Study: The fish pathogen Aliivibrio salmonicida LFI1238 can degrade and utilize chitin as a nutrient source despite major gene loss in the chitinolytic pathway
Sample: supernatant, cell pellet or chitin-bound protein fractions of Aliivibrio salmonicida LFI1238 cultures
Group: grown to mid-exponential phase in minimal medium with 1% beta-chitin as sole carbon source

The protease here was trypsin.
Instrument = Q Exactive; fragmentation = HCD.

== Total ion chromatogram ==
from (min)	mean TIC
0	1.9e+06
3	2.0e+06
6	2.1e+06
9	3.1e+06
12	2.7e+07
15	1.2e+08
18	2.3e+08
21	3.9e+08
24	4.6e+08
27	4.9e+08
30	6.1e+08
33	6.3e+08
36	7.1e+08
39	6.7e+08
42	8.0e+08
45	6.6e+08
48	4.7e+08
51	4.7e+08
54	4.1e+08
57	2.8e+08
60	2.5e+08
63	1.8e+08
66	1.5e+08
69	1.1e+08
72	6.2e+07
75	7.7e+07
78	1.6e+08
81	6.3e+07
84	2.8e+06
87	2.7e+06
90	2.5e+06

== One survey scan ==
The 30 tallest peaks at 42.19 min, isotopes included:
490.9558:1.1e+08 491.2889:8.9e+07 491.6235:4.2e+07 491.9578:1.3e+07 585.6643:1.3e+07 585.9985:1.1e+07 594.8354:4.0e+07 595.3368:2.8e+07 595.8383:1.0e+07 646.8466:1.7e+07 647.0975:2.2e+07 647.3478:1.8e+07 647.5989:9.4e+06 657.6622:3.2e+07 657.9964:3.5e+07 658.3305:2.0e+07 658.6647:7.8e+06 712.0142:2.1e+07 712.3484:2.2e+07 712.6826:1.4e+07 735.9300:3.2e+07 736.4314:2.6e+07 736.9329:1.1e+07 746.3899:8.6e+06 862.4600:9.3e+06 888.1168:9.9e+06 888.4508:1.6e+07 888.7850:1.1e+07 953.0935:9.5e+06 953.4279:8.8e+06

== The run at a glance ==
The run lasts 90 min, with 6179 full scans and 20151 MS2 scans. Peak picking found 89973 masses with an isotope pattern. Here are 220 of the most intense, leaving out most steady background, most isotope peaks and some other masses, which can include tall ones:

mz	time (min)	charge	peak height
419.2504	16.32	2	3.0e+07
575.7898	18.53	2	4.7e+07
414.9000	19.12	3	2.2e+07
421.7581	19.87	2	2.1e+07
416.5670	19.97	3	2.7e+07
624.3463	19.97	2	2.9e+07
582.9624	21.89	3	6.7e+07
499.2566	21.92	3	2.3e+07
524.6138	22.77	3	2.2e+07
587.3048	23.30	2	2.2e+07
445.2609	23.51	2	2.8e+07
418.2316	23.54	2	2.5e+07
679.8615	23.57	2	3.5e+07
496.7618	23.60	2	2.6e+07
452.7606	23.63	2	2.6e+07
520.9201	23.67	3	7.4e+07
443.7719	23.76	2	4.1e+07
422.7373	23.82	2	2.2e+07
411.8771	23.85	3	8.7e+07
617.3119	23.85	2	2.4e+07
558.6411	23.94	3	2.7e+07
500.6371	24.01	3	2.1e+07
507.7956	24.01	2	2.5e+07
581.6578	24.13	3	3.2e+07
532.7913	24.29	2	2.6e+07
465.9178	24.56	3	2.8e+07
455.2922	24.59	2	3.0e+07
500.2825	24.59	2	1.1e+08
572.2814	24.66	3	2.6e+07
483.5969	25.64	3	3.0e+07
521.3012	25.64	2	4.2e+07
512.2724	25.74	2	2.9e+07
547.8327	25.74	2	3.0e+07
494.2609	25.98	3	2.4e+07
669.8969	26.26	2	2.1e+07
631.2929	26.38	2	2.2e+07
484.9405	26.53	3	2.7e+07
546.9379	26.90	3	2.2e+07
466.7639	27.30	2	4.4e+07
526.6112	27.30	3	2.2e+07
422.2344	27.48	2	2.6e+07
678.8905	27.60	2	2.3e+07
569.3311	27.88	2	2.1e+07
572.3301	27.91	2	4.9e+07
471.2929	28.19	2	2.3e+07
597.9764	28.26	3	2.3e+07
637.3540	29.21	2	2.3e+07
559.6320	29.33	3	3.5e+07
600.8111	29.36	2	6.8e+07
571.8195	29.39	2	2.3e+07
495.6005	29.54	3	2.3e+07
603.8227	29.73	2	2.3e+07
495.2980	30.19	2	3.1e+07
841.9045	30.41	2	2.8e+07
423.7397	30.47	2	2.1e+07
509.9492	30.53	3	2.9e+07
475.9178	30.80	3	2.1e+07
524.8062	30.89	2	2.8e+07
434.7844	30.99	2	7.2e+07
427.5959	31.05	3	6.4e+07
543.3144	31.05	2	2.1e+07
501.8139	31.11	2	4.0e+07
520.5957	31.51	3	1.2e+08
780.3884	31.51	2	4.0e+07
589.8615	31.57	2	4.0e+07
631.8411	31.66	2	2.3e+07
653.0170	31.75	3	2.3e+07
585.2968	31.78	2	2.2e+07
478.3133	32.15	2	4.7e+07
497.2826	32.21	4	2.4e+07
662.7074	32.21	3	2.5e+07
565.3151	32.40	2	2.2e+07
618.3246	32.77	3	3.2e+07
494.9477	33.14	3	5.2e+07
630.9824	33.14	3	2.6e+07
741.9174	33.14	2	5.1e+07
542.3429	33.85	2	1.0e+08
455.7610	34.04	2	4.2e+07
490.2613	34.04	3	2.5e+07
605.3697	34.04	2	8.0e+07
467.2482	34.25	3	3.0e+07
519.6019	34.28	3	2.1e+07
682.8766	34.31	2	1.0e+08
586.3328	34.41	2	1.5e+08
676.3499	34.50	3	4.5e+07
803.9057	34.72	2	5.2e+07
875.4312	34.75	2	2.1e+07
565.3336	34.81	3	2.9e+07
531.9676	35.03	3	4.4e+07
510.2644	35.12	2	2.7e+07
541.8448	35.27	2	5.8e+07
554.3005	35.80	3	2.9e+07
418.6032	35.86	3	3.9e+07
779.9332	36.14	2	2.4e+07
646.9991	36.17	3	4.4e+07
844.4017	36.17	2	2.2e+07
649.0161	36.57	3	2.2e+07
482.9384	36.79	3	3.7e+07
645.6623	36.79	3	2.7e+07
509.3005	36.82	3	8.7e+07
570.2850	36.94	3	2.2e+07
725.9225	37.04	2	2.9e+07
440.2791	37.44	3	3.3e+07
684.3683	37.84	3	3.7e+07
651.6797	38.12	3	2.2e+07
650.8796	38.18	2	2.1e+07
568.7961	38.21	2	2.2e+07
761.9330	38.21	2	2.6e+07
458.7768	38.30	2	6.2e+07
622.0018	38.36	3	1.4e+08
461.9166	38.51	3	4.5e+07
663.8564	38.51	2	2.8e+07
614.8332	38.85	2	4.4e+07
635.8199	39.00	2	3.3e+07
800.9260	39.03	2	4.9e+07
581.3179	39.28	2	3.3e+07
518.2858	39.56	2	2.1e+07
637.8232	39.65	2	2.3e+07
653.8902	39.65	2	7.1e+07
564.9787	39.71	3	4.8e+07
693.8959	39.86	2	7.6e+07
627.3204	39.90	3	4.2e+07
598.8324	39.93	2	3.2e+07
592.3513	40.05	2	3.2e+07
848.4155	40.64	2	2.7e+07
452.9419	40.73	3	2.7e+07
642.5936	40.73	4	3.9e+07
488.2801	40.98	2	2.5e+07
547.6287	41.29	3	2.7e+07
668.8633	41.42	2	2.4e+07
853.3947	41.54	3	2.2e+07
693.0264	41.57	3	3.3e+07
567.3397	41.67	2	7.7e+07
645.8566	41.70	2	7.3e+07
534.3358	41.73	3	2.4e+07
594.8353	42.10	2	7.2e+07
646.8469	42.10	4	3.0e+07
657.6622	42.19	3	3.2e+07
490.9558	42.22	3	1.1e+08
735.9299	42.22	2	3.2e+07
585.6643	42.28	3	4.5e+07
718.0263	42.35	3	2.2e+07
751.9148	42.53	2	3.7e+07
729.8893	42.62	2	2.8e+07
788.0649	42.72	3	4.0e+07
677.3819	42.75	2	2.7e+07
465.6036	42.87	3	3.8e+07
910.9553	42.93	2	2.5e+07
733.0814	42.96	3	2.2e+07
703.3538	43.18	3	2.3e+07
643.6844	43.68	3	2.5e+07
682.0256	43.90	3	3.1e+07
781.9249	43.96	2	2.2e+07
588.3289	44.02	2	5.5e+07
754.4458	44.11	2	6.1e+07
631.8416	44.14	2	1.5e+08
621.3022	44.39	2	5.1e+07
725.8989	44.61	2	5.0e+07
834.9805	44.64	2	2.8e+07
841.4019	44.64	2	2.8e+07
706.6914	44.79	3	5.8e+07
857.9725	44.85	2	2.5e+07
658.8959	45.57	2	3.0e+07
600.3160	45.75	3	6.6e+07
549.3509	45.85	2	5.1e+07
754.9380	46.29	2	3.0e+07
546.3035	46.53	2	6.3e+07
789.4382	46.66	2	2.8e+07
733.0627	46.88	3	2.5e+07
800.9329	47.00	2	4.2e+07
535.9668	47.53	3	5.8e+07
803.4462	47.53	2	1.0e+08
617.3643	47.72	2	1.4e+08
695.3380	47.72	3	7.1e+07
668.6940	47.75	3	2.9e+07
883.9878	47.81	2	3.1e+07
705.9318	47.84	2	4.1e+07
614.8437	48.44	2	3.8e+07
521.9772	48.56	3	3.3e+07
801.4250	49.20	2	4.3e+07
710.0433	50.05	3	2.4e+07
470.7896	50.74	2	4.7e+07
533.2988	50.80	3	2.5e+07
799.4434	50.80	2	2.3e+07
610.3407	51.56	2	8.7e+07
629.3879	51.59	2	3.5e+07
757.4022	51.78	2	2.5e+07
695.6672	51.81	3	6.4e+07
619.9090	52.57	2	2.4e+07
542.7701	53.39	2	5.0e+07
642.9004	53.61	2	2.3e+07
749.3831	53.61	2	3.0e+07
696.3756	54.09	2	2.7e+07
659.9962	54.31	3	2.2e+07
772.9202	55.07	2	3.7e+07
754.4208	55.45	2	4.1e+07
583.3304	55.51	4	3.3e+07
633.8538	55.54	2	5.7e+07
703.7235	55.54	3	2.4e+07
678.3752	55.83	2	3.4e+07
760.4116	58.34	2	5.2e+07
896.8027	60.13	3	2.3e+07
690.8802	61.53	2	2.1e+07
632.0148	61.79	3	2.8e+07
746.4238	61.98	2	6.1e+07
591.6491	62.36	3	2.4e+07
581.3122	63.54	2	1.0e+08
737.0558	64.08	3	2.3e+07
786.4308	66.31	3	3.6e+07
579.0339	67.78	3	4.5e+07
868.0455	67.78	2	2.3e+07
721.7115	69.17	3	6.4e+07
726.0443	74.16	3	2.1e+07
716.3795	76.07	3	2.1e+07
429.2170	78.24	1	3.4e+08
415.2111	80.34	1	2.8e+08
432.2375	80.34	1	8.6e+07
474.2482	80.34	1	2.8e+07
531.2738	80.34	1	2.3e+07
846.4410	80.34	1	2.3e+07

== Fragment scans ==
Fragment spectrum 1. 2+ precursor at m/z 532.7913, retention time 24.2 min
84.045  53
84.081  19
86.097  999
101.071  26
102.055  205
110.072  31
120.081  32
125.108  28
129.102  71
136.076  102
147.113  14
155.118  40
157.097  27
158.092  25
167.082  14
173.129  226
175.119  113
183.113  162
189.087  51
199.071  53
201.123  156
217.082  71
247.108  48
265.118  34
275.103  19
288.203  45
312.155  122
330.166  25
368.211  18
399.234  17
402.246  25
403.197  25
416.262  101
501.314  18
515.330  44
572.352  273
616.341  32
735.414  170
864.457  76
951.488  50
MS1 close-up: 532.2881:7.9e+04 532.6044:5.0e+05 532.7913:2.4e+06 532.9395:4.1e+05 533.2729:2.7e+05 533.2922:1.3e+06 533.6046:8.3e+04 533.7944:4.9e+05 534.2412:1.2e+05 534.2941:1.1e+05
Proposed peptide: LSEYGVQLR
Conf.: 99%
Alternative assignments: n/a
From: Small ribosomal subunit protein uS4 (rpsD, B6EPU8)
Annotated peaks: 175.119: y(1) +R; 288.203: y(2) +L; 416.262: y(3) +Q; 515.330: y(4) +V; 572.352: y(5) +G; 735.414: y(6) +Y; 368.211: y(6)²⁺; 864.457: y(7) +E; 951.488: y(8) +S; 201.123: b(2) +LS; 330.166: b(3) +E; 158.092: y(1)-NH3; 399.234: y(3)-NH3; 183.113: b(2)-H2O; 312.155: b(3)-H2O; 173.129: a(2); 129.102: internal-GV-CO; 157.097: internal-GV; 189.087: internal-SE-CO; 199.071: internal-SE-H2O; 217.082: internal-SE; 84.045: E-H2O immonium; 86.097: L/I immonium; 101.071: Q immonium; 102.055: E immonium; 136.076: Y immonium

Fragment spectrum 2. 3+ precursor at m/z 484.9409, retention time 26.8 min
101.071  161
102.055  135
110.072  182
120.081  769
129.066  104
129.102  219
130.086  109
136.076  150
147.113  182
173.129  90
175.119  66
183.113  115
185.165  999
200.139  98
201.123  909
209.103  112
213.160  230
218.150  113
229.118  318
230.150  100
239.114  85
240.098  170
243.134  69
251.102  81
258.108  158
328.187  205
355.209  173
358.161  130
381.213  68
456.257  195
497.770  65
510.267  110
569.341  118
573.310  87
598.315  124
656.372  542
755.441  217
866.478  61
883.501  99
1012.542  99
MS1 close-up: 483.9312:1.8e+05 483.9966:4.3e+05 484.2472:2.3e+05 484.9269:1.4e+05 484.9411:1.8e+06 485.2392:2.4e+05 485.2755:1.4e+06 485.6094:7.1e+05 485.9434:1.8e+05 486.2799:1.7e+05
Proposed peptide: LVDIEQVSLTHAK
Conf.: 99%
Alternative assignments: n/a
From: DNA-directed RNA polymerase subunit alpha (rpoA, B6EPU9)
Annotated peaks: 147.113: y(1) +K; 218.150: y(2) +A; 355.209: y(3) +H; 456.257: y(4) +T; 569.341: y(5) +L; 656.372: y(6) +S; 755.441: y(7) +V; 883.501: y(8) +Q; 1012.542: y(9) +E; 213.160: b(2) +LV; 328.187: b(3) +D; 129.102: y(1)-H2O; 130.086: y(1)-NH3; 200.139: y(2)-H2O; 201.123: y(2)-NH3; 497.770: y(9)-H2O²⁺; 185.165: a(2); 209.103: internal-HA; 229.118: internal-DI; 239.114: internal-TH; 240.098: internal-EQ-H2O; 243.134: internal-IE; 258.108: internal-EQ; 358.161: internal-DIE; 101.071: Q immonium; 102.055: E immonium; 110.072: H immonium

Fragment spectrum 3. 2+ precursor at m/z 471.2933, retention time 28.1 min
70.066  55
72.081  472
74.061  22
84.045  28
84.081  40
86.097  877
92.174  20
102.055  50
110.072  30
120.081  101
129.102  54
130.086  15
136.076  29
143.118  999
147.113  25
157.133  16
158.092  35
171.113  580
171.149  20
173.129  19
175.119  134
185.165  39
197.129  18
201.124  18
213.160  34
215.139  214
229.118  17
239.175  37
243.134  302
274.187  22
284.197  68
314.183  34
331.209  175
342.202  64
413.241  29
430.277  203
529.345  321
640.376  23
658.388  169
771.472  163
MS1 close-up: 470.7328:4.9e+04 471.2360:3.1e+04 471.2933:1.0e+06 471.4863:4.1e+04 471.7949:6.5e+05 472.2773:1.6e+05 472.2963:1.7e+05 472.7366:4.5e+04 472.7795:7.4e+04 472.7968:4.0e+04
Proposed peptide: AVLEVVGVR
Conf.: 99%
Alternative assignments: n/a
From: Small ribosomal subunit protein uS5 (rpsE, B6EPU2)
Annotated peaks: 175.119: y(1) +R; 274.187: y(2) +V; 331.209: y(3) +G; 430.277: y(4) +V; 529.345: y(5) +V; 658.388: y(6) +E; 771.472: y(7) +L; 171.113: b(2) +AV; 284.197: b(3) +L; 413.241: b(4) +E; 158.092: y(1)-NH3; 314.183: y(3)-NH3; 640.376: y(6)-H2O; 143.118: a(2); 185.165: internal-VL-CO; 201.124: internal-EV-CO; 213.160: internal-VL; 215.139: internal-LE-CO; 229.118: internal-EV; 243.134: internal-LE; 342.202: internal-VLE; 72.081: V immonium; 84.045: E-H2O immonium; 86.097: L/I immonium; 102.055: E immonium

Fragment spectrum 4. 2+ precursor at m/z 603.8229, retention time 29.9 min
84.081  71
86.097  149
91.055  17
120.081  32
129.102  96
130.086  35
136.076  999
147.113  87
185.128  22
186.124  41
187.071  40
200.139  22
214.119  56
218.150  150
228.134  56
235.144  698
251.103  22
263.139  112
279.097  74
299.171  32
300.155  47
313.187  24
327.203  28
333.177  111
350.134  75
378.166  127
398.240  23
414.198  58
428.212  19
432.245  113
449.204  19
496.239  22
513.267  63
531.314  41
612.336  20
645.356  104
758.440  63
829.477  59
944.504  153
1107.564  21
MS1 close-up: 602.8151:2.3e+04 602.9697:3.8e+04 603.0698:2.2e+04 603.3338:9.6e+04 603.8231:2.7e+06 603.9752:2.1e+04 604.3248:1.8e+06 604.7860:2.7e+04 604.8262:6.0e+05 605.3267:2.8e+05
Proposed peptide: VYDALNVVDAK
Conf.: 99%
Alternative assignments: n/a
From: ATP synthase subunit beta (atpD, B6EHG4)
Annotated peaks: 147.113: y(1) +K; 218.150: y(2) +A; 333.177: y(3) +D; 432.245: y(4) +V; 531.314: y(5) +V; 645.356: y(6) +N; 758.440: y(7) +L; 829.477: y(8) +A; 944.504: y(9) +D; 1107.564: y(10) +Y; 263.139: b(2) +VY; 378.166: b(3) +D; 449.204: b(4) +A; 129.102: y(1)-H2O; 130.086: y(1)-NH3; 200.139: y(2)-H2O; 235.144: a(2); 185.128: internal-AL; 186.124: internal-NV-CO; 187.071: internal-DA; 214.119: internal-NV; 228.134: internal-LN; 251.103: internal-YD-CO; 279.097: internal-YD; 299.171: internal-ALN; 300.155: internal-DAL; 313.187: internal-NVV; 327.203: internal-LNV; 350.134: internal-YDA; 398.240: internal-ALNV; 414.198: internal-DALN; 428.212: internal-NVVD; 84.081: K-NH3 immonium; 86.097: L/I immonium; 136.076: Y immonium

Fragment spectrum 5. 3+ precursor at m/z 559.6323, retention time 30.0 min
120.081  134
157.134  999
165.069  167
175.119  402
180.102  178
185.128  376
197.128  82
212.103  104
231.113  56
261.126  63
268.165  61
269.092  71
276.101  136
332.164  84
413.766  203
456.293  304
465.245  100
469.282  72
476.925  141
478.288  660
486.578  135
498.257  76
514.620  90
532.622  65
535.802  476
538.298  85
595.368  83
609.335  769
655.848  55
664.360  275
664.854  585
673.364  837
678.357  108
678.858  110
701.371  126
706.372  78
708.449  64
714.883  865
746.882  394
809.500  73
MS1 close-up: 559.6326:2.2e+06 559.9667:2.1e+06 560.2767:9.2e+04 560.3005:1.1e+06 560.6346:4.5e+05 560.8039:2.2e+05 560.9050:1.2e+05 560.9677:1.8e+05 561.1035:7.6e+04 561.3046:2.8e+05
Proposed peptide: ALM[Oxidation]QFDETLRPALR
Conf.: 99%
Alternative assignments: n/a
From: Small ribosomal subunit protein uS9 (rpsI, B6ELJ4)
Annotated peaks: 175.119: y(1) +R; 456.293: y(4) +PAL; 413.766: y(7)²⁺ +TLR; 478.288: y(8)²⁺ +E; 535.802: y(9)²⁺ +D; 609.335: y(10)²⁺ +F; 673.364: y(11)²⁺ +Q; 746.882: y(12)²⁺ +M[Oxidation]; 498.257: y(12)³⁺; 185.128: b(2) +AL; 332.164: b(3) +M[Oxidation]; 595.368: y(5)-NH3; 708.449: y(6)-NH3; 809.500: y(7)-NH3; 469.282: y(8)-H2O²⁺; 664.360: y(11)-H2O²⁺; 664.854: y(11)-NH3²⁺; 714.883: y(12)-CH4SO²⁺; 268.165: b(3)-CH4SO; 157.134: a(2); 538.298: p-CH4SO³⁺; 261.126: internal-LM[Oxidation]; 276.101: internal-M[Oxidation]Q; 120.081: F immonium

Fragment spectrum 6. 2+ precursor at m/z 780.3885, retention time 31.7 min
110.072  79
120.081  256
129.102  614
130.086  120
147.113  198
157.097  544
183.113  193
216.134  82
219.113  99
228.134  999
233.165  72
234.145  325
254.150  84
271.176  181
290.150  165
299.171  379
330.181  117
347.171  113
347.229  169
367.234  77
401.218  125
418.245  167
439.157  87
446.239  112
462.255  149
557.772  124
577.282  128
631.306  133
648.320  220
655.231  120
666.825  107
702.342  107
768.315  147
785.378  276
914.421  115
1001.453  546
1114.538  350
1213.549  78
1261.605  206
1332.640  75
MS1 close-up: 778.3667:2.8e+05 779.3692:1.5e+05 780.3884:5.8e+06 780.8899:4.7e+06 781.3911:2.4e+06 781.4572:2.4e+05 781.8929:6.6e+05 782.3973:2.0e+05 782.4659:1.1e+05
Proposed peptide: GVAAFLSEHADDLSK
Conf.: 99%
Alternative assignments: n/a
From: Thioredoxin peroxidase (VSAL_I2441, B6EK71)
Annotated peaks: 147.113: y(1) +K; 234.145: y(2) +S; 347.229: y(3) +L; 462.255: y(4) +D; 577.282: y(5) +D; 648.320: y(6) +A; 785.378: y(7) +H; 914.421: y(8) +E; 1001.453: y(9) +S; 1114.538: y(10) +L; 557.772: y(10)²⁺; 1261.605: y(11) +F; 631.306: y(11)²⁺; 1332.640: y(12) +A; 666.825: y(12)²⁺; 702.342: y(13)²⁺ +A; 157.097: b(2) +GV; 228.134: b(3) +A; 299.171: b(4) +A; 446.239: b(5) +F; 1213.549: b(12); 130.086: y(1)-NH3; 216.134: y(2)-H2O; 129.102: a(2); 271.176: a(4); 418.245: a(5); 219.113: internal-AF; 290.150: internal-AAF; 439.157: internal-HADD; 110.072: H immonium; 120.081: F immonium

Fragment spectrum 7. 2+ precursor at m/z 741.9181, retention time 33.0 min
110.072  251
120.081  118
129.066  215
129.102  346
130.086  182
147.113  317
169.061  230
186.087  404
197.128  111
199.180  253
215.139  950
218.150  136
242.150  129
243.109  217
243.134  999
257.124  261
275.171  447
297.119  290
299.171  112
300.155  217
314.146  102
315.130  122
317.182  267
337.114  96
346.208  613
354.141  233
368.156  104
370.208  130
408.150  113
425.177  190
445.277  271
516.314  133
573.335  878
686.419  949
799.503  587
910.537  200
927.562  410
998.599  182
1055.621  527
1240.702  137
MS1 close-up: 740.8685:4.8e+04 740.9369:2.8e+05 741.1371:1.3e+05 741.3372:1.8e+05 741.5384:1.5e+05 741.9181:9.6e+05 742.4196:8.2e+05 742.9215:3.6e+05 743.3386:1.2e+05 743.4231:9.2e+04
Proposed peptide: LEGQGAQILGAVAGAK
Conf.: 99%
Alternative assignments: n/a
From: Fructose-bisphosphate aldolase (fbaA, B6EMW3)
Annotated peaks: 147.113: y(1) +K; 218.150: y(2) +A; 275.171: y(3) +G; 346.208: y(4) +A; 445.277: y(5) +V; 516.314: y(6) +A; 573.335: y(7) +G; 686.419: y(8) +L; 799.503: y(9) +I; 927.562: y(10) +Q; 998.599: y(11) +A; 1055.621: y(12) +G; 1240.702: y(14) +GQ; 243.134: b(2) +LE; 300.155: b(3) +G; 129.102: y(1)-H2O; 130.086: y(1)-NH3; 910.537: y(10)-NH3; 215.139: a(2); 129.066: internal-GA; 186.087: internal-GQ; 242.150: internal-QI; 243.109: internal-GQG; 257.124: internal-QGA; 297.119: internal-EGQ-H2O; 299.171: internal-GAVA; 314.146: internal-GQGA; 315.130: internal-EGQ; 370.208: internal-GAQI

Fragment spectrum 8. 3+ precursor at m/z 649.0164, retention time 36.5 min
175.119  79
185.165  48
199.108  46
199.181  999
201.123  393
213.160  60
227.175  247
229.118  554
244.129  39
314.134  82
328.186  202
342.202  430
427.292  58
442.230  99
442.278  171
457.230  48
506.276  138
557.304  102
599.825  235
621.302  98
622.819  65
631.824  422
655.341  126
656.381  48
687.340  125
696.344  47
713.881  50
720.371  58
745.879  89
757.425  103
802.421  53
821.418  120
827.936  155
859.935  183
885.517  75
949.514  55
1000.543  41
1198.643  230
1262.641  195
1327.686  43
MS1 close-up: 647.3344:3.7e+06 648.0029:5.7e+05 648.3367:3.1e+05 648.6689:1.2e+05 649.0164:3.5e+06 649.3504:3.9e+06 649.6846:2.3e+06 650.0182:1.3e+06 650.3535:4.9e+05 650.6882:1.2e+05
Proposed peptide: LIDIVEPTDKTVDALM[Oxidation]R
Conf.: 99%
Alternative assignments: n/a
From: Small ribosomal subunit protein uS10 (rpsJ, B6EPS4)
Annotated peaks: 175.119: y(1) +R; 506.276: y(4) +ALM[Oxidation]; 621.302: y(5) +D; 720.371: y(6) +V; 821.418: y(7) +T; 949.514: y(8) +K; 1262.641: y(11) +PTD; 631.824: y(11)²⁺; 696.344: y(12)²⁺ +E; 745.879: y(13)²⁺ +V; 802.421: y(14)²⁺ +I; 859.935: y(15)²⁺ +D; 227.175: b(2) +LI; 342.202: b(3) +D; 442.278: y(4)-CH4SO; 557.304: y(5)-CH4SO; 757.425: y(7)-CH4SO; 885.517: y(8)-CH4SO; 1000.543: y(9)-CH4SO; 1198.643: y(11)-CH4SO; 599.825: y(11)-CH4SO²⁺; 622.819: y(11)-H2O²⁺; 1327.686: y(12)-CH4SO; 687.340: y(12)-H2O²⁺; 713.881: y(13)-CH4SO²⁺; 827.936: y(15)-CH4SO²⁺; 199.181: a(2); 185.165: internal-IV-CO; 199.108: internal-PT; 201.123: internal-TV; 213.160: internal-IV; 229.118: internal-ID; 244.129: internal-DK; 314.134: internal-PTD; 328.186: internal-DIV; 442.230: internal-PTDK; 457.230: internal-DIVE

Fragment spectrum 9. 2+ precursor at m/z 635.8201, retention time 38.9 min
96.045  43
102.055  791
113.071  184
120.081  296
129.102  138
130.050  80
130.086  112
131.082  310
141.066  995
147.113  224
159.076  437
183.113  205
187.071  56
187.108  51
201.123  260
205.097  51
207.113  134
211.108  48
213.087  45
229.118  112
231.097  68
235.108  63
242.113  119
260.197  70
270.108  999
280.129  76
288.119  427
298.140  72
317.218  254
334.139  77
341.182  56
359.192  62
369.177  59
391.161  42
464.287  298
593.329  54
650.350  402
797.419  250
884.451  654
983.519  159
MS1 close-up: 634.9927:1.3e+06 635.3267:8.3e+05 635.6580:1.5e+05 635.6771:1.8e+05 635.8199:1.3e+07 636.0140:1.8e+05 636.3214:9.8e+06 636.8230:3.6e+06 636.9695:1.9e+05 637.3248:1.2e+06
Proposed peptide: GTEVSFGEFGLK
Conf.: 99%
Alternative assignments: n/a
From: Large ribosomal subunit protein uL16 (rplP, B6EPT2)
Annotated peaks: 147.113: y(1) +K; 260.197: y(2) +L; 317.218: y(3) +G; 464.287: y(4) +F; 593.329: y(5) +E; 650.350: y(6) +G; 797.419: y(7) +F; 884.451: y(8) +S; 983.519: y(9) +V; 159.076: b(2) +GT; 288.119: b(3) +E; 129.102: y(1)-H2O; 130.086: y(1)-NH3; 141.066: b(2)-H2O; 270.108: b(3)-H2O; 369.177: b(4)-H2O; 131.082: a(2); 187.071: internal-GE; 187.108: internal-VS; 201.123: internal-EV-CO; 205.097: internal-FG; 207.113: internal-SF-CO; 211.108: internal-EV-H2O; 213.087: internal-TE-H2O; 229.118: internal-EV; 231.097: internal-TE; 235.108: internal-SF; 334.139: internal-FGE; 391.161: internal-GEFG; 102.055: E immonium; 120.081: F immonium

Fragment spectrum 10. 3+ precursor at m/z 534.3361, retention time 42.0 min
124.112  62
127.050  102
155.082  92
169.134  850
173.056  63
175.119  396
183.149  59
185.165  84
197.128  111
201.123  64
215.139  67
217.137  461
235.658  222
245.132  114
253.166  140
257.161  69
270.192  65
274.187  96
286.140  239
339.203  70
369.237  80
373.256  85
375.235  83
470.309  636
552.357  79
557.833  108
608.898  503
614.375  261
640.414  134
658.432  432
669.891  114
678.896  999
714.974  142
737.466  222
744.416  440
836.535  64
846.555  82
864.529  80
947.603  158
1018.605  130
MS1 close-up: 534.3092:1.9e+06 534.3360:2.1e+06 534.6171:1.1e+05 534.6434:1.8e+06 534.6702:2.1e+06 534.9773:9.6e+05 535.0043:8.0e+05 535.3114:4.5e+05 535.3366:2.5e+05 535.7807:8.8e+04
Proposed peptide: GDLVIRPLPGLPVVR
Conf.: 99%
Alternative assignments: n/a
From: Succinate dehydrogenase iron-sulfur subunit (sdhB, B6EHV3)
Annotated peaks: 175.119: y(1) +R; 274.187: y(2) +V; 373.256: y(3) +V; 470.309: y(4) +P; 235.658: y(4)²⁺; 640.414: y(6) +GL; 737.466: y(7) +P; 369.237: y(7)²⁺; 947.603: y(9) +PL; 552.357: y(10)²⁺ +R; 608.898: y(11)²⁺ +I; 658.432: y(12)²⁺ +V; 714.974: y(13)²⁺ +L; 173.056: b(2) +GD; 286.140: b(3) +L; 864.529: b(8); 1018.605: b(10) +PG; 257.161: y(2)-NH3; 557.833: b(11)-NH3²⁺; 836.535: a(8); 155.082: internal-PG; 169.134: internal-PV-CO; 197.128: internal-PV; 270.192: internal-IR

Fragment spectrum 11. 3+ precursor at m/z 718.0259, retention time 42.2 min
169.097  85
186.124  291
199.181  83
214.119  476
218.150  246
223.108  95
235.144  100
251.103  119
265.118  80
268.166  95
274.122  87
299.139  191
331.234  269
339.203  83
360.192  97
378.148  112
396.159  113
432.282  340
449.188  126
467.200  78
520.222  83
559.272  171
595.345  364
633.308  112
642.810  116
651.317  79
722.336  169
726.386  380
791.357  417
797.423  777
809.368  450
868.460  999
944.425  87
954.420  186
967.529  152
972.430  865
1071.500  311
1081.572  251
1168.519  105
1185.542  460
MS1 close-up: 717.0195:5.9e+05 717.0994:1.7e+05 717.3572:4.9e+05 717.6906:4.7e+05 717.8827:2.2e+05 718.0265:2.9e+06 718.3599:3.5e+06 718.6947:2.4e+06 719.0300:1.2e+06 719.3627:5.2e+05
Proposed peptide: KVDTDYSYVNVAAMYTLAK
Conf.: 99%
Alternative assignments: n/a
From: Outer membrane protein (VSAL_I1132, B6EJ86)
Annotated peaks: 218.150: y(2) +AK; 331.234: y(3) +L; 432.282: y(4) +T; 595.345: y(5) +Y; 726.386: y(6) +M; 797.423: y(7) +A; 868.460: y(8) +A; 967.529: y(9) +V; 1081.572: y(10) +N; 559.272: b(5); 722.336: b(6) +Y; 809.368: b(7) +S; 972.430: b(8) +Y; 1071.500: b(9) +V; 1185.542: b(10) +N; 642.810: b(11)²⁺ +V; 791.357: b(7)-H2O; 954.420: b(8)-H2O; 1168.519: b(10)-NH3; 186.124: internal-VN-CO; 214.119: internal-VN; 223.108: internal-YS-CO; 251.103: internal-YS; 265.118: internal-YT; 274.122: internal-AAM; 378.148: internal-MYT-H2O; 396.159: internal-MYT

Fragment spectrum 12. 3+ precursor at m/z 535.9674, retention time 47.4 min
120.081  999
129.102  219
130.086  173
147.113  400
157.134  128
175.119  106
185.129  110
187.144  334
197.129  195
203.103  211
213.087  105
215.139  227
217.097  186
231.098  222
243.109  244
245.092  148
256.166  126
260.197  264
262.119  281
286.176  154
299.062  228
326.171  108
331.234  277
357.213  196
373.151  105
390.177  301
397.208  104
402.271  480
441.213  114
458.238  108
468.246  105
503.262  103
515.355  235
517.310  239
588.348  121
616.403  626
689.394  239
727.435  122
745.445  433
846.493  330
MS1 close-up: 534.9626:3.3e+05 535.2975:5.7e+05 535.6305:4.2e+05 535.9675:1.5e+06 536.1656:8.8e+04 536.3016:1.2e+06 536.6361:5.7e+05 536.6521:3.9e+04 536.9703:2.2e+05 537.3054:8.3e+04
Proposed peptide: FNQIGSLTETLAAIK
Conf.: 99%
Alternative assignments: n/a
From: Enolase (eno, B6EKL8)
Annotated peaks: 147.113: y(1) +K; 260.197: y(2) +I; 331.234: y(3) +A; 402.271: y(4) +A; 515.355: y(5) +L; 616.403: y(6) +T; 745.445: y(7) +E; 846.493: y(8) +T; 262.119: b(2) +FN; 390.177: b(3) +Q; 503.262: b(4) +I; 129.102: y(1)-H2O; 130.086: y(1)-NH3; 727.435: y(7)-H2O; 245.092: b(2)-NH3; 373.151: b(3)-NH3; 157.134: internal-LA-CO; 185.129: internal-LA; 187.144: internal-LT-CO; 197.129: internal-LT-H2O; 203.103: internal-TE-CO; 213.087: internal-TE-H2O; 215.139: internal-LT; 231.098: internal-TE; 243.109: internal-NQ; 256.166: internal-LAA; 286.176: internal-TLA; 357.213: internal-TLAA; 120.081: F immonium

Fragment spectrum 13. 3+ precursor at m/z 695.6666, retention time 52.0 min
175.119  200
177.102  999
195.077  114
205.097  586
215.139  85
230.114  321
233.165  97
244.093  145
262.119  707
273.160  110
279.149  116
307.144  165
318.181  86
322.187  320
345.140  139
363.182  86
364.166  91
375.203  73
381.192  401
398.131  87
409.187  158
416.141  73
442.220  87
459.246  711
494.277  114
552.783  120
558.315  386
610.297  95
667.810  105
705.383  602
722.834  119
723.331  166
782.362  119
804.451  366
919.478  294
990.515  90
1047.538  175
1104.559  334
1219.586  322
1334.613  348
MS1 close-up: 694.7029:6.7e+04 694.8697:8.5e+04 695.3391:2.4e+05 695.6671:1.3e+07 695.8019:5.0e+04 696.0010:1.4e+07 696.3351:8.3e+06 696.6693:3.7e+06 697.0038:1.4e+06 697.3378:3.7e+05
Proposed peptide: GFGFITQDN[Deamidated]GGADVFVHFR
Conf.: 99%
Alternative assignments: n/a
From: Cold shock protein (cspV, B6EP01)
Annotated peaks: 175.119: y(1) +R; 322.187: y(2) +F; 459.246: y(3) +H; 558.315: y(4) +V; 705.383: y(5) +F; 804.451: y(6) +V; 919.478: y(7) +D; 990.515: y(8) +A; 1047.538: y(9) +G; 1104.559: y(10) +G; 552.783: y(10)²⁺; 1219.586: y(11) +N[Deamidated]; 610.297: y(11)²⁺; 1334.613: y(12) +D; 667.810: y(12)²⁺; 782.362: y(14)²⁺ +TQ; 205.097: b(2) +GF; 262.119: b(3) +G; 409.187: b(4) +F; 442.220: y(3)-NH3; 722.834: y(13)-H2O²⁺; 723.331: y(13)-NH3²⁺; 177.102: a(2); 381.192: a(4); 215.139: internal-IT; 230.114: internal-TQ; 244.093: internal-QD; 318.181: internal-GFI; 345.140: internal-TQD; 416.141: internal-QDN[Deamidated]G

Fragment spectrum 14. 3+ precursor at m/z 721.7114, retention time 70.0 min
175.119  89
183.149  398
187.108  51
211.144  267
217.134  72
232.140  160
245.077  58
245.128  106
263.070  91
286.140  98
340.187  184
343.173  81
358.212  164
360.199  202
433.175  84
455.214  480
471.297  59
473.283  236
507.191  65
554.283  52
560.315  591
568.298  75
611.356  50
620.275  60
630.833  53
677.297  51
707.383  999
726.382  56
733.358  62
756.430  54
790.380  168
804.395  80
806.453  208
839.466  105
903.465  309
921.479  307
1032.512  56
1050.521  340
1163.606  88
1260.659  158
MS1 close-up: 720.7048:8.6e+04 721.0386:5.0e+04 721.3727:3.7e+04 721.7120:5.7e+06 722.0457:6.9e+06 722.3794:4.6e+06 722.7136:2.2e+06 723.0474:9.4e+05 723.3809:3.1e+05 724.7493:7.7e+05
Proposed peptide: AVDM[Oxidation]PFLLPIEDVFSIQGR
Conf.: 99%
Alternative assignments: n/a
From: Elongation factor Tu (tuf, B6ENS0)
Annotated peaks: 175.119: y(1) +R; 232.140: y(2) +G; 360.199: y(3) +Q; 473.283: y(4) +I; 560.315: y(5) +S; 707.383: y(6) +F; 806.453: y(7) +V; 921.479: y(8) +D; 1050.521: y(9) +E; 1163.606: y(10) +I; 1260.659: y(11) +P; 630.833: y(11)²⁺; 286.140: b(3) +AVD; 433.175: b(4) +M[Oxidation]; 677.297: b(6) +PF; 790.380: b(7) +L; 903.465: b(8) +L; 343.173: y(3)-NH3; 1032.512: y(9)-H2O; 726.382: b(7)-CH4SO; 839.466: b(8)-CH4SO; 183.149: internal-LP-CO; 211.144: internal-LP; 217.134: internal-PF-CO; 245.077: internal-ED; 245.128: internal-PF; 263.070: internal-DM[Oxidation]; 340.187: internal-PIE; 358.212: internal-PFL; 455.214: internal-PIED; 471.297: internal-PFLL; 507.191: internal-DM[Oxidation]PF; 554.283: internal-PIEDV

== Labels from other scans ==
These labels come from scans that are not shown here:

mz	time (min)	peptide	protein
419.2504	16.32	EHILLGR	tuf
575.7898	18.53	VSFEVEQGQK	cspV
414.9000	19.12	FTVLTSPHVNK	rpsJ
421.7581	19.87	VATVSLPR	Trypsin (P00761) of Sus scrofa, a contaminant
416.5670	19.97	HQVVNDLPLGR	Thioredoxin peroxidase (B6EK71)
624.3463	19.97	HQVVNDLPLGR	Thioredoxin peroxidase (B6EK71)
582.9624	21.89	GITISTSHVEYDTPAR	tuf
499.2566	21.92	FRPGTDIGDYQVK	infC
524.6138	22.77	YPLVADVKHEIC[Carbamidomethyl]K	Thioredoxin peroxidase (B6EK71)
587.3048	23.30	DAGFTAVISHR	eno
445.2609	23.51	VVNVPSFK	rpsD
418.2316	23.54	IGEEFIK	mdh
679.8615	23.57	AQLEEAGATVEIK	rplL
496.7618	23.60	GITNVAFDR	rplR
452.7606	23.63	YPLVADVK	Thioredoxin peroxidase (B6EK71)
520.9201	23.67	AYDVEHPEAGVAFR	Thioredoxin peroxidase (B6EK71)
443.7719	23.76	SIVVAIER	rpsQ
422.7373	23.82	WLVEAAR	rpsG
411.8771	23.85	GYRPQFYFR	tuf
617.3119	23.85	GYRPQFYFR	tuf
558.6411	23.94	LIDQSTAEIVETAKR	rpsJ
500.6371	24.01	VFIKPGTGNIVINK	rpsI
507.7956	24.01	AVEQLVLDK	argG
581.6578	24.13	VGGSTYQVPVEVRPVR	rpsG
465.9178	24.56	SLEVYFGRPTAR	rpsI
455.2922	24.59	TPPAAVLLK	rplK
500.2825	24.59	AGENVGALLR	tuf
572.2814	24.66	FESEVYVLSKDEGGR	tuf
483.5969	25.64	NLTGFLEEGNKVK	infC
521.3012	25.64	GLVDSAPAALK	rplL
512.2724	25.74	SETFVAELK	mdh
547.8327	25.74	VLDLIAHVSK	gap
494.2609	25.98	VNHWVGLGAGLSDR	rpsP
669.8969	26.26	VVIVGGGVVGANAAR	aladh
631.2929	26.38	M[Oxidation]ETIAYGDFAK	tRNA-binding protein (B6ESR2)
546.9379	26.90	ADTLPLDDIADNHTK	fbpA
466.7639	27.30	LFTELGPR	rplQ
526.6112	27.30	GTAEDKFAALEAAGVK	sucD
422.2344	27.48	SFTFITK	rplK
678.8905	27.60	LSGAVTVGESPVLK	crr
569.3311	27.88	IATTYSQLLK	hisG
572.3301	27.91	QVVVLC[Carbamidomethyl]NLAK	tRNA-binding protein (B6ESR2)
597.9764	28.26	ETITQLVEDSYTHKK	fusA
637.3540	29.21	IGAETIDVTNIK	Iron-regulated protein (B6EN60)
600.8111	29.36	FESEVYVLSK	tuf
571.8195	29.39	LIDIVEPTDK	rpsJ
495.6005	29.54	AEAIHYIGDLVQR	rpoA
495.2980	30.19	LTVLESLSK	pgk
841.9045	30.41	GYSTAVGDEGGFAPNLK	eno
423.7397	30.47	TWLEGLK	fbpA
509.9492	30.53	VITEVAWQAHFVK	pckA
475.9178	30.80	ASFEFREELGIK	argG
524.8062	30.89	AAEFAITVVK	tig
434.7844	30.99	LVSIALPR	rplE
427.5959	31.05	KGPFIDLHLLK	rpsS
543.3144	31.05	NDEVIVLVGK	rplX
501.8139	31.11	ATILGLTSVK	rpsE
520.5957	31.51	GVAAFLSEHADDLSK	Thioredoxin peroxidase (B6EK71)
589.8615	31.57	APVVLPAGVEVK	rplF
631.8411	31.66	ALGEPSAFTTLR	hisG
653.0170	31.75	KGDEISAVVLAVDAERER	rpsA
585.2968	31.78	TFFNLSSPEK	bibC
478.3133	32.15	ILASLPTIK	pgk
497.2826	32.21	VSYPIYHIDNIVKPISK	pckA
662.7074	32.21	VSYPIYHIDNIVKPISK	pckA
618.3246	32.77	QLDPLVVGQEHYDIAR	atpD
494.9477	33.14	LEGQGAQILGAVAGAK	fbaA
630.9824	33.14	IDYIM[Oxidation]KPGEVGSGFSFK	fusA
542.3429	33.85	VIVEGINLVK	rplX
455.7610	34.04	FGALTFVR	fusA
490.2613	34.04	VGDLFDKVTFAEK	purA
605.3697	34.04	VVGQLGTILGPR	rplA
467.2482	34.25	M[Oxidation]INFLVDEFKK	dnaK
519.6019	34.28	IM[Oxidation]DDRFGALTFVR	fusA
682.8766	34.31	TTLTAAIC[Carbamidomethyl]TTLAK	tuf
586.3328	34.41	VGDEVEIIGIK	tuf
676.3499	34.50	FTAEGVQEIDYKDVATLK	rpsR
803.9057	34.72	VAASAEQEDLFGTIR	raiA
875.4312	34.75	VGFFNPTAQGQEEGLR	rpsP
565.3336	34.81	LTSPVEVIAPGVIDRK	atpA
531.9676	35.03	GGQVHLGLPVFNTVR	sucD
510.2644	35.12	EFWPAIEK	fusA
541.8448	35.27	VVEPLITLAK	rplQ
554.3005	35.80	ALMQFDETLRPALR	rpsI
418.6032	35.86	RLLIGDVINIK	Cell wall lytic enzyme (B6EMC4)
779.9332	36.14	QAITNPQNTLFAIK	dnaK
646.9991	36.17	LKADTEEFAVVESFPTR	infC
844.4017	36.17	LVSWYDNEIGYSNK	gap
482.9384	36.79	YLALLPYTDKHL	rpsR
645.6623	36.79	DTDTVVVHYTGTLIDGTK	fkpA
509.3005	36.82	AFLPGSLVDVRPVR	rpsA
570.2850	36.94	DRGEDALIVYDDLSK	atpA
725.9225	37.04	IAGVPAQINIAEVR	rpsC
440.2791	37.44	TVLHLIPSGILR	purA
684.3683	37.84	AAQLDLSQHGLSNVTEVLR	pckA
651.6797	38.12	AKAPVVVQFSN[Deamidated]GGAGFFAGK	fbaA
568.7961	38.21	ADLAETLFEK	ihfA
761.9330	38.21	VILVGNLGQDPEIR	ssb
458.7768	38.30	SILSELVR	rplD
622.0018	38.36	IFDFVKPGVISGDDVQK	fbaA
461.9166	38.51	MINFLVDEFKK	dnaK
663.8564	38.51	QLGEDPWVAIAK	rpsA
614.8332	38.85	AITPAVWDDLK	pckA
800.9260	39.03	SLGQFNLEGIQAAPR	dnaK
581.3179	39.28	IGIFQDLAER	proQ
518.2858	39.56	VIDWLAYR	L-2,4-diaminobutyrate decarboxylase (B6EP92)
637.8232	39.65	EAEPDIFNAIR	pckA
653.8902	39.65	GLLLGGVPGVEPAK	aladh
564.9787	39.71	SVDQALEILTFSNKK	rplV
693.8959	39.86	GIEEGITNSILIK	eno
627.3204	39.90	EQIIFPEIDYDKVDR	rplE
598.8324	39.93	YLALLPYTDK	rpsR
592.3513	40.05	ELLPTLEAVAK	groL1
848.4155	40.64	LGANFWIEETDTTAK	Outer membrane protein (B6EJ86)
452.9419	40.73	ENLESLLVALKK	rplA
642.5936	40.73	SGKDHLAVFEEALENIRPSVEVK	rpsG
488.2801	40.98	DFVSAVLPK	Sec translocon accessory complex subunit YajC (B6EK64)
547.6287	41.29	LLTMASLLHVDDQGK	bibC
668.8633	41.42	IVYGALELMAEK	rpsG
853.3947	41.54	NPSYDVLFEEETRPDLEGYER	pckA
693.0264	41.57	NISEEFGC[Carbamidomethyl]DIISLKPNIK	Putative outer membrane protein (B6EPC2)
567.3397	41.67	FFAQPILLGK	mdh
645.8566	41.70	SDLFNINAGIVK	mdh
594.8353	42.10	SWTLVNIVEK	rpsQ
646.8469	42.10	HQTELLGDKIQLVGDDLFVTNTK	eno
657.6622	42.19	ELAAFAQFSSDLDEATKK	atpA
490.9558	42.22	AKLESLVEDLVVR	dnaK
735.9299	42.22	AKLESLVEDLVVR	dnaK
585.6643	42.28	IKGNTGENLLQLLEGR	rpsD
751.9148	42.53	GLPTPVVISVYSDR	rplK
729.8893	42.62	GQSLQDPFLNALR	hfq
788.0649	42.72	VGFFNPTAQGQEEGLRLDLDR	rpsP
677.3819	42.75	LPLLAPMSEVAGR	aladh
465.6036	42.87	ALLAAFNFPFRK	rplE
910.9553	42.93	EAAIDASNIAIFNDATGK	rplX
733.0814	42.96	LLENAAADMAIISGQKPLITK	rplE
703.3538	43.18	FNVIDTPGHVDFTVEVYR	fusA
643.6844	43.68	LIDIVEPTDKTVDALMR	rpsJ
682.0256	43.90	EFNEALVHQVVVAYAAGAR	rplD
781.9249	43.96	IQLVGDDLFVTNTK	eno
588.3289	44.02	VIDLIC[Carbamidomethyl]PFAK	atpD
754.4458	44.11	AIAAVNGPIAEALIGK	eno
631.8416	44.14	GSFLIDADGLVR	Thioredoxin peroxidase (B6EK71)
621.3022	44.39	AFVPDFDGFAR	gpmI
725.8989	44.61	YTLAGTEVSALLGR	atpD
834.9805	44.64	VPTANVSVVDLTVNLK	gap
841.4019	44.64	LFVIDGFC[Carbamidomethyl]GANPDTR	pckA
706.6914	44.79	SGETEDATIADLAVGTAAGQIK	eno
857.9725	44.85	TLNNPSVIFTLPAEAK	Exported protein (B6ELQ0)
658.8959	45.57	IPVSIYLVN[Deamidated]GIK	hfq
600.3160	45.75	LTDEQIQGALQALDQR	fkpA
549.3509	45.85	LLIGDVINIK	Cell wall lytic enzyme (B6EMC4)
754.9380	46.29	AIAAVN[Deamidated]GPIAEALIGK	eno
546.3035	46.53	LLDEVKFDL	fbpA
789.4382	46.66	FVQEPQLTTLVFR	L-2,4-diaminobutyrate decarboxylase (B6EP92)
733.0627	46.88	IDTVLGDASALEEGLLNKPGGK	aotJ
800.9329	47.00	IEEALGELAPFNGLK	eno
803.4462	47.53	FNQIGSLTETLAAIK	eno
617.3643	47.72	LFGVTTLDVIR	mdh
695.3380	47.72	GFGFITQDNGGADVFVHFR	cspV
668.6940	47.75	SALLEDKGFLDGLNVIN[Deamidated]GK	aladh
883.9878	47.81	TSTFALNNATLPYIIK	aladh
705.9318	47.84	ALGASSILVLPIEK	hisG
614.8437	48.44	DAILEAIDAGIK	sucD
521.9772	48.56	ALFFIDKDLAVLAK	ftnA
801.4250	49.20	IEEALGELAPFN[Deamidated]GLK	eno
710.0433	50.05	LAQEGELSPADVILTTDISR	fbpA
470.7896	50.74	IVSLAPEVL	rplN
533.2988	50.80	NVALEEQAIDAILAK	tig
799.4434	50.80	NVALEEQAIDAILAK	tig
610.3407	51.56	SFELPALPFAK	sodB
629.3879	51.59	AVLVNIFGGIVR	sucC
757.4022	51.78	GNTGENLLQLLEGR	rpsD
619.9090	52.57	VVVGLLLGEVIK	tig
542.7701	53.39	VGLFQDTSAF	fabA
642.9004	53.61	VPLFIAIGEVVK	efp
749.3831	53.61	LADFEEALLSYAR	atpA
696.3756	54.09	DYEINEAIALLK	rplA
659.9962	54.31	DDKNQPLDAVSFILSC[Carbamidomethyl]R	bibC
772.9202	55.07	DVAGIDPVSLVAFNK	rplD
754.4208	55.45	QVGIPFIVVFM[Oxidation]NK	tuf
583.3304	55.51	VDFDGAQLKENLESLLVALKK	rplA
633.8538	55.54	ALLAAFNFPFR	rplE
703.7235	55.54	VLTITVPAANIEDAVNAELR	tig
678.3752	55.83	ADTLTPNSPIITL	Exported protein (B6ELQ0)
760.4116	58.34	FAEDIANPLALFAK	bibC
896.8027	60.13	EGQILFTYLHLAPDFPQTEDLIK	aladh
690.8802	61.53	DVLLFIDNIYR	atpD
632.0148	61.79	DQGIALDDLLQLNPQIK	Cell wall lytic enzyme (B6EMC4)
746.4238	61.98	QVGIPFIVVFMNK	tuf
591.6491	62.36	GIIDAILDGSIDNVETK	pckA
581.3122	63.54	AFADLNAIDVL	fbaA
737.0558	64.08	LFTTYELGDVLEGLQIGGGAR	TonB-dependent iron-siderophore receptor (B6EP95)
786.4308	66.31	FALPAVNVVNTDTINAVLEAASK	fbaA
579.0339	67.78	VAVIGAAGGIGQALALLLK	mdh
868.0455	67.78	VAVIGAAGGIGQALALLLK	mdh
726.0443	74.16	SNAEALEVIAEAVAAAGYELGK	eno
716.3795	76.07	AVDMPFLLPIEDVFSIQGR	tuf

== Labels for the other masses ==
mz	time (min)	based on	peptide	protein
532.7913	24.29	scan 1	LSEYGVQLR	rpsD
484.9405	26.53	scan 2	LVDIEQVSLTHAK	rpoA
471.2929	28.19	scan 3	AVLEVVGVR	rpsE
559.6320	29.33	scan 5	ALM[Oxidation]QFDETLRPALR	rpsI
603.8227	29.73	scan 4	VYDALNVVDAK	atpD
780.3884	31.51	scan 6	GVAAFLSEHADDLSK	Thioredoxin peroxidase (B6EK71)
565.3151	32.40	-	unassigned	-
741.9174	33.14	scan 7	LEGQGAQILGAVAGAK	fbaA
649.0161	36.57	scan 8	LIDIVEPTDKTVDALM[Oxidation]R	rpsJ
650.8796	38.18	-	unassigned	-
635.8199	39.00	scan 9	GTEVSFGEFGLK	rplP
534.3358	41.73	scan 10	GDLVIRPLPGLPVVR	sdhB
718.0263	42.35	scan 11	KVDTDYSYVNVAAMYTLAK	Outer membrane protein (B6EJ86)
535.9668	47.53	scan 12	FNQIGSLTETLAAIK	eno
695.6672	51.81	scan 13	GFGFITQDN[Deamidated]GGADVFVHFR	cspV
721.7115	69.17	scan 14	AVDM[Oxidation]PFLLPIEDVFSIQGR	tuf
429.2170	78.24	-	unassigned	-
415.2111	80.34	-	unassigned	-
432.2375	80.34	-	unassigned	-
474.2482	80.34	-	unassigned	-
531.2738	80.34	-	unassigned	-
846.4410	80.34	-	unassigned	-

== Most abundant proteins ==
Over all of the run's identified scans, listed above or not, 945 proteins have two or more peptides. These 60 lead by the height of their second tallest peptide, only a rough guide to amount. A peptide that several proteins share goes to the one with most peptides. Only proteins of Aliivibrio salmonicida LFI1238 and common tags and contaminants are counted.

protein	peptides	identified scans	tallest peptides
Thioredoxin peroxidase (VSAL_I2441, B6EK71)	18	101	1.5e+08 1.2e+08 7.4e+07
Elongation factor Tu (tuf, B6ENS0)	39	362	1.5e+08 1.1e+08 1.0e+08
Fructose-bisphosphate aldolase (fbaA, B6EMW3)	20	133	1.4e+08 1.0e+08 5.2e+07
Malate dehydrogenase (mdh, B6EL39)	20	112	1.4e+08 7.7e+07 7.3e+07
Enolase (eno, B6EKL8)	27	159	1.0e+08 7.6e+07 6.1e+07
Large ribosomal subunit protein uL5 (rplE, B6EPT7)	14	77	7.2e+07 5.7e+07 4.2e+07
ATP synthase subunit beta (atpD, B6EHG4)	33	131	5.5e+07 5.0e+07 4.2e+07
Chaperone protein DnaK (dnaK, B6EKA1)	48	177	1.1e+08 4.9e+07 4.5e+07
Cold shock protein (cspV, B6EP01)	14	51	7.1e+07 4.7e+07 2.0e+07
Large ribosomal subunit protein bL17 (rplQ, B6EPV0)	7	30	5.8e+07 4.4e+07 9.4e+06
Small ribosomal subunit protein uS17 (rpsQ, B6EPT4)	5	13	7.2e+07 4.1e+07 4.1e+06
Cell wall lytic enzyme (VSAL_I1622, B6EMC4)	12	44	5.1e+07 3.9e+07 2.8e+07
Succinate--CoA ligase [ADP-forming] subunit alpha (sucD, B6EHV7)	16	56	4.4e+07 3.8e+07 2.2e+07
Phosphoenolpyruvate carboxykinase (ATP) (pckA, B6EGP7)	37	161	4.4e+07 3.7e+07 2.9e+07
Large ribosomal subunit protein uL4 (rplD, B6EPS6)	14	36	6.2e+07 3.7e+07 3.1e+07
Small ribosomal subunit protein bS18 (rpsR, B6EMP4)	4	16	4.5e+07 3.7e+07 3.2e+07
Large ribosomal subunit protein bL12 (rplL, B6ENR4)	8	26	4.2e+07 3.5e+07 1.4e+07
Large ribosomal subunit protein uL1 (rplA, B6ENR6)	19	80	8.0e+07 3.3e+07 2.7e+07
Small ribosomal subunit protein uS7 (rpsG, B6EPR6)	16	83	3.9e+07 3.2e+07 2.4e+07
Phosphoglycerate kinase (pgk, B6EMW2)	29	115	4.7e+07 3.1e+07 2.0e+07
Alanine dehydrogenase (aladh, B6ENN0)	24	106	7.1e+07 3.1e+07 2.9e+07
ATP synthase subunit alpha (atpA, B6EHT9)	29	113	3.2e+07 3.0e+07 2.9e+07
Translation initiation factor IF-3 (infC, B6EN33)	12	48	4.4e+07 3.0e+07 2.3e+07
Large ribosomal subunit protein uL11 (rplK, B6ENR7)	8	29	3.7e+07 3.0e+07 2.6e+07
Glyceraldehyde-3-phosphate dehydrogenase (gap, B6ENP0)	19	142	3.0e+07 2.8e+07 2.2e+07
30S ribosomal protein S1 (rpsA, B6EIY0)	36	125	8.7e+07 2.8e+07 2.3e+07
Small ribosomal subunit protein uS4 (rpsD, B6EPU8)	19	55	4.5e+07 2.8e+07 2.6e+07
Small ribosomal subunit protein uS9 (rpsI, B6ELJ4)	5	30	3.5e+07 2.8e+07 2.1e+07
RNA-binding protein Hfq (hfq, B6EMQ7)	6	22	3.0e+07 2.8e+07 1.6e+07
Bisucaberin biosynthesis protein C (bibC, B6EP94)	40	190	5.2e+07 2.7e+07 2.2e+07
Elongation factor G (fusA, B6ENH1)	41	170	4.2e+07 2.7e+07 2.6e+07
Peptidyl-prolyl cis-trans isomerase (fkpA, B6EPR0)	24	73	6.6e+07 2.7e+07 1.3e+07
Trigger factor (tig, B6EHK2)	35	106	2.8e+07 2.5e+07 2.4e+07
Adenylosuccinate synthetase (purA, B6EMQ2)	25	57	3.3e+07 2.5e+07 1.5e+07
Large ribosomal subunit protein uL24 (rplX, B6EPT6)	12	48	1.0e+08 2.5e+07 2.1e+07
Small ribosomal subunit protein uS10 (rpsJ, B6EPS4)	14	46	2.7e+07 2.5e+07 2.3e+07
Exported protein (VSAL_I0428, B6ELQ0)	6	26	3.4e+07 2.5e+07 1.5e+07
Iron(III) ABC transporter, periplasmic iron-compound-binding protein (fbpA, B6EL20)	18	80	6.3e+07 2.4e+07 2.2e+07
Small ribosomal subunit protein bS16 (rpsP, B6EGB9)	5	25	4.0e+07 2.4e+07 2.1e+07
ATP phosphoribosyltransferase (hisG, B6EJ87)	23	95	4.1e+07 2.3e+07 2.1e+07
DNA-directed RNA polymerase subunit alpha (rpoA, B6EPU9)	26	67	2.7e+07 2.3e+07 2.0e+07
Small ribosomal subunit protein uS5 (rpsE, B6EPU2)	10	36	4.0e+07 2.3e+07 1.2e+07
Outer membrane protein (VSAL_I1132, B6EJ86)	11	71	2.7e+07 2.2e+07 2.0e+07
tRNA-binding protein (VSAL_II1003, B6ESR2)	7	29	4.9e+07 2.2e+07 2.3e+06
Argininosuccinate synthase (argG, B6EMN8)	25	80	2.5e+07 2.1e+07 1.9e+07
L-2,4-diaminobutyrate decarboxylase (VSAL_I0134, B6EP92)	16	55	2.8e+07 2.1e+07 1.2e+07
Trypsin (P00761, Sus scrofa), a common contaminant	5	18	2.9e+07 2.1e+07 7.9e+06
Superoxide dismutase (sodB, B6ENP9)	6	36	8.7e+07 2.0e+07 1.5e+07
Integration host factor subunit alpha (ihfA, B6EN06)	7	12	2.2e+07 2.0e+07 3.5e+06
Serine hydroxymethyltransferase (glyA, B6EHX0)	23	83	3.1e+07 1.9e+07 1.9e+07
Asparagine--tRNA ligase (asnS, B6EKD0)	28	55	2.1e+07 1.9e+07 1.7e+07
Carbamoyl phosphate synthase small chain (carA, B6ENC9)	13	35	2.0e+07 1.9e+07 1.2e+07
Ribosome-associated inhibitor A (raiA, B6EGD2)	13	35	5.2e+07 1.9e+07 1.4e+07
Large ribosomal subunit protein uL22 (rplV, B6EPT0)	12	35	4.8e+07 1.9e+07 1.2e+07
Small ribosomal subunit protein uS13 (rpsM, B6EPU6)	8	18	1.9e+07 1.9e+07 1.7e+07
2,3-bisphosphoglycerate-independent phosphoglycerate mutase (gpmI, B6EHF5)	16	63	5.1e+07 1.8e+07 1.1e+07
Small ribosomal subunit protein uS3 (rpsC, B6EPT1)	11	33	2.9e+07 1.8e+07 1.1e+07
Small ribosomal subunit protein uS19 (rpsS, B6EPS9)	8	56	6.4e+07 1.7e+07 1.7e+07
Cyclic AMP receptor protein (crp, B6EML7)	12	24	1.9e+07 1.7e+07 5.3e+06
PTS system glucose-specific EIIA component (crr, B6EJR2)	7	23	2.3e+07 1.7e+07 1.4e+07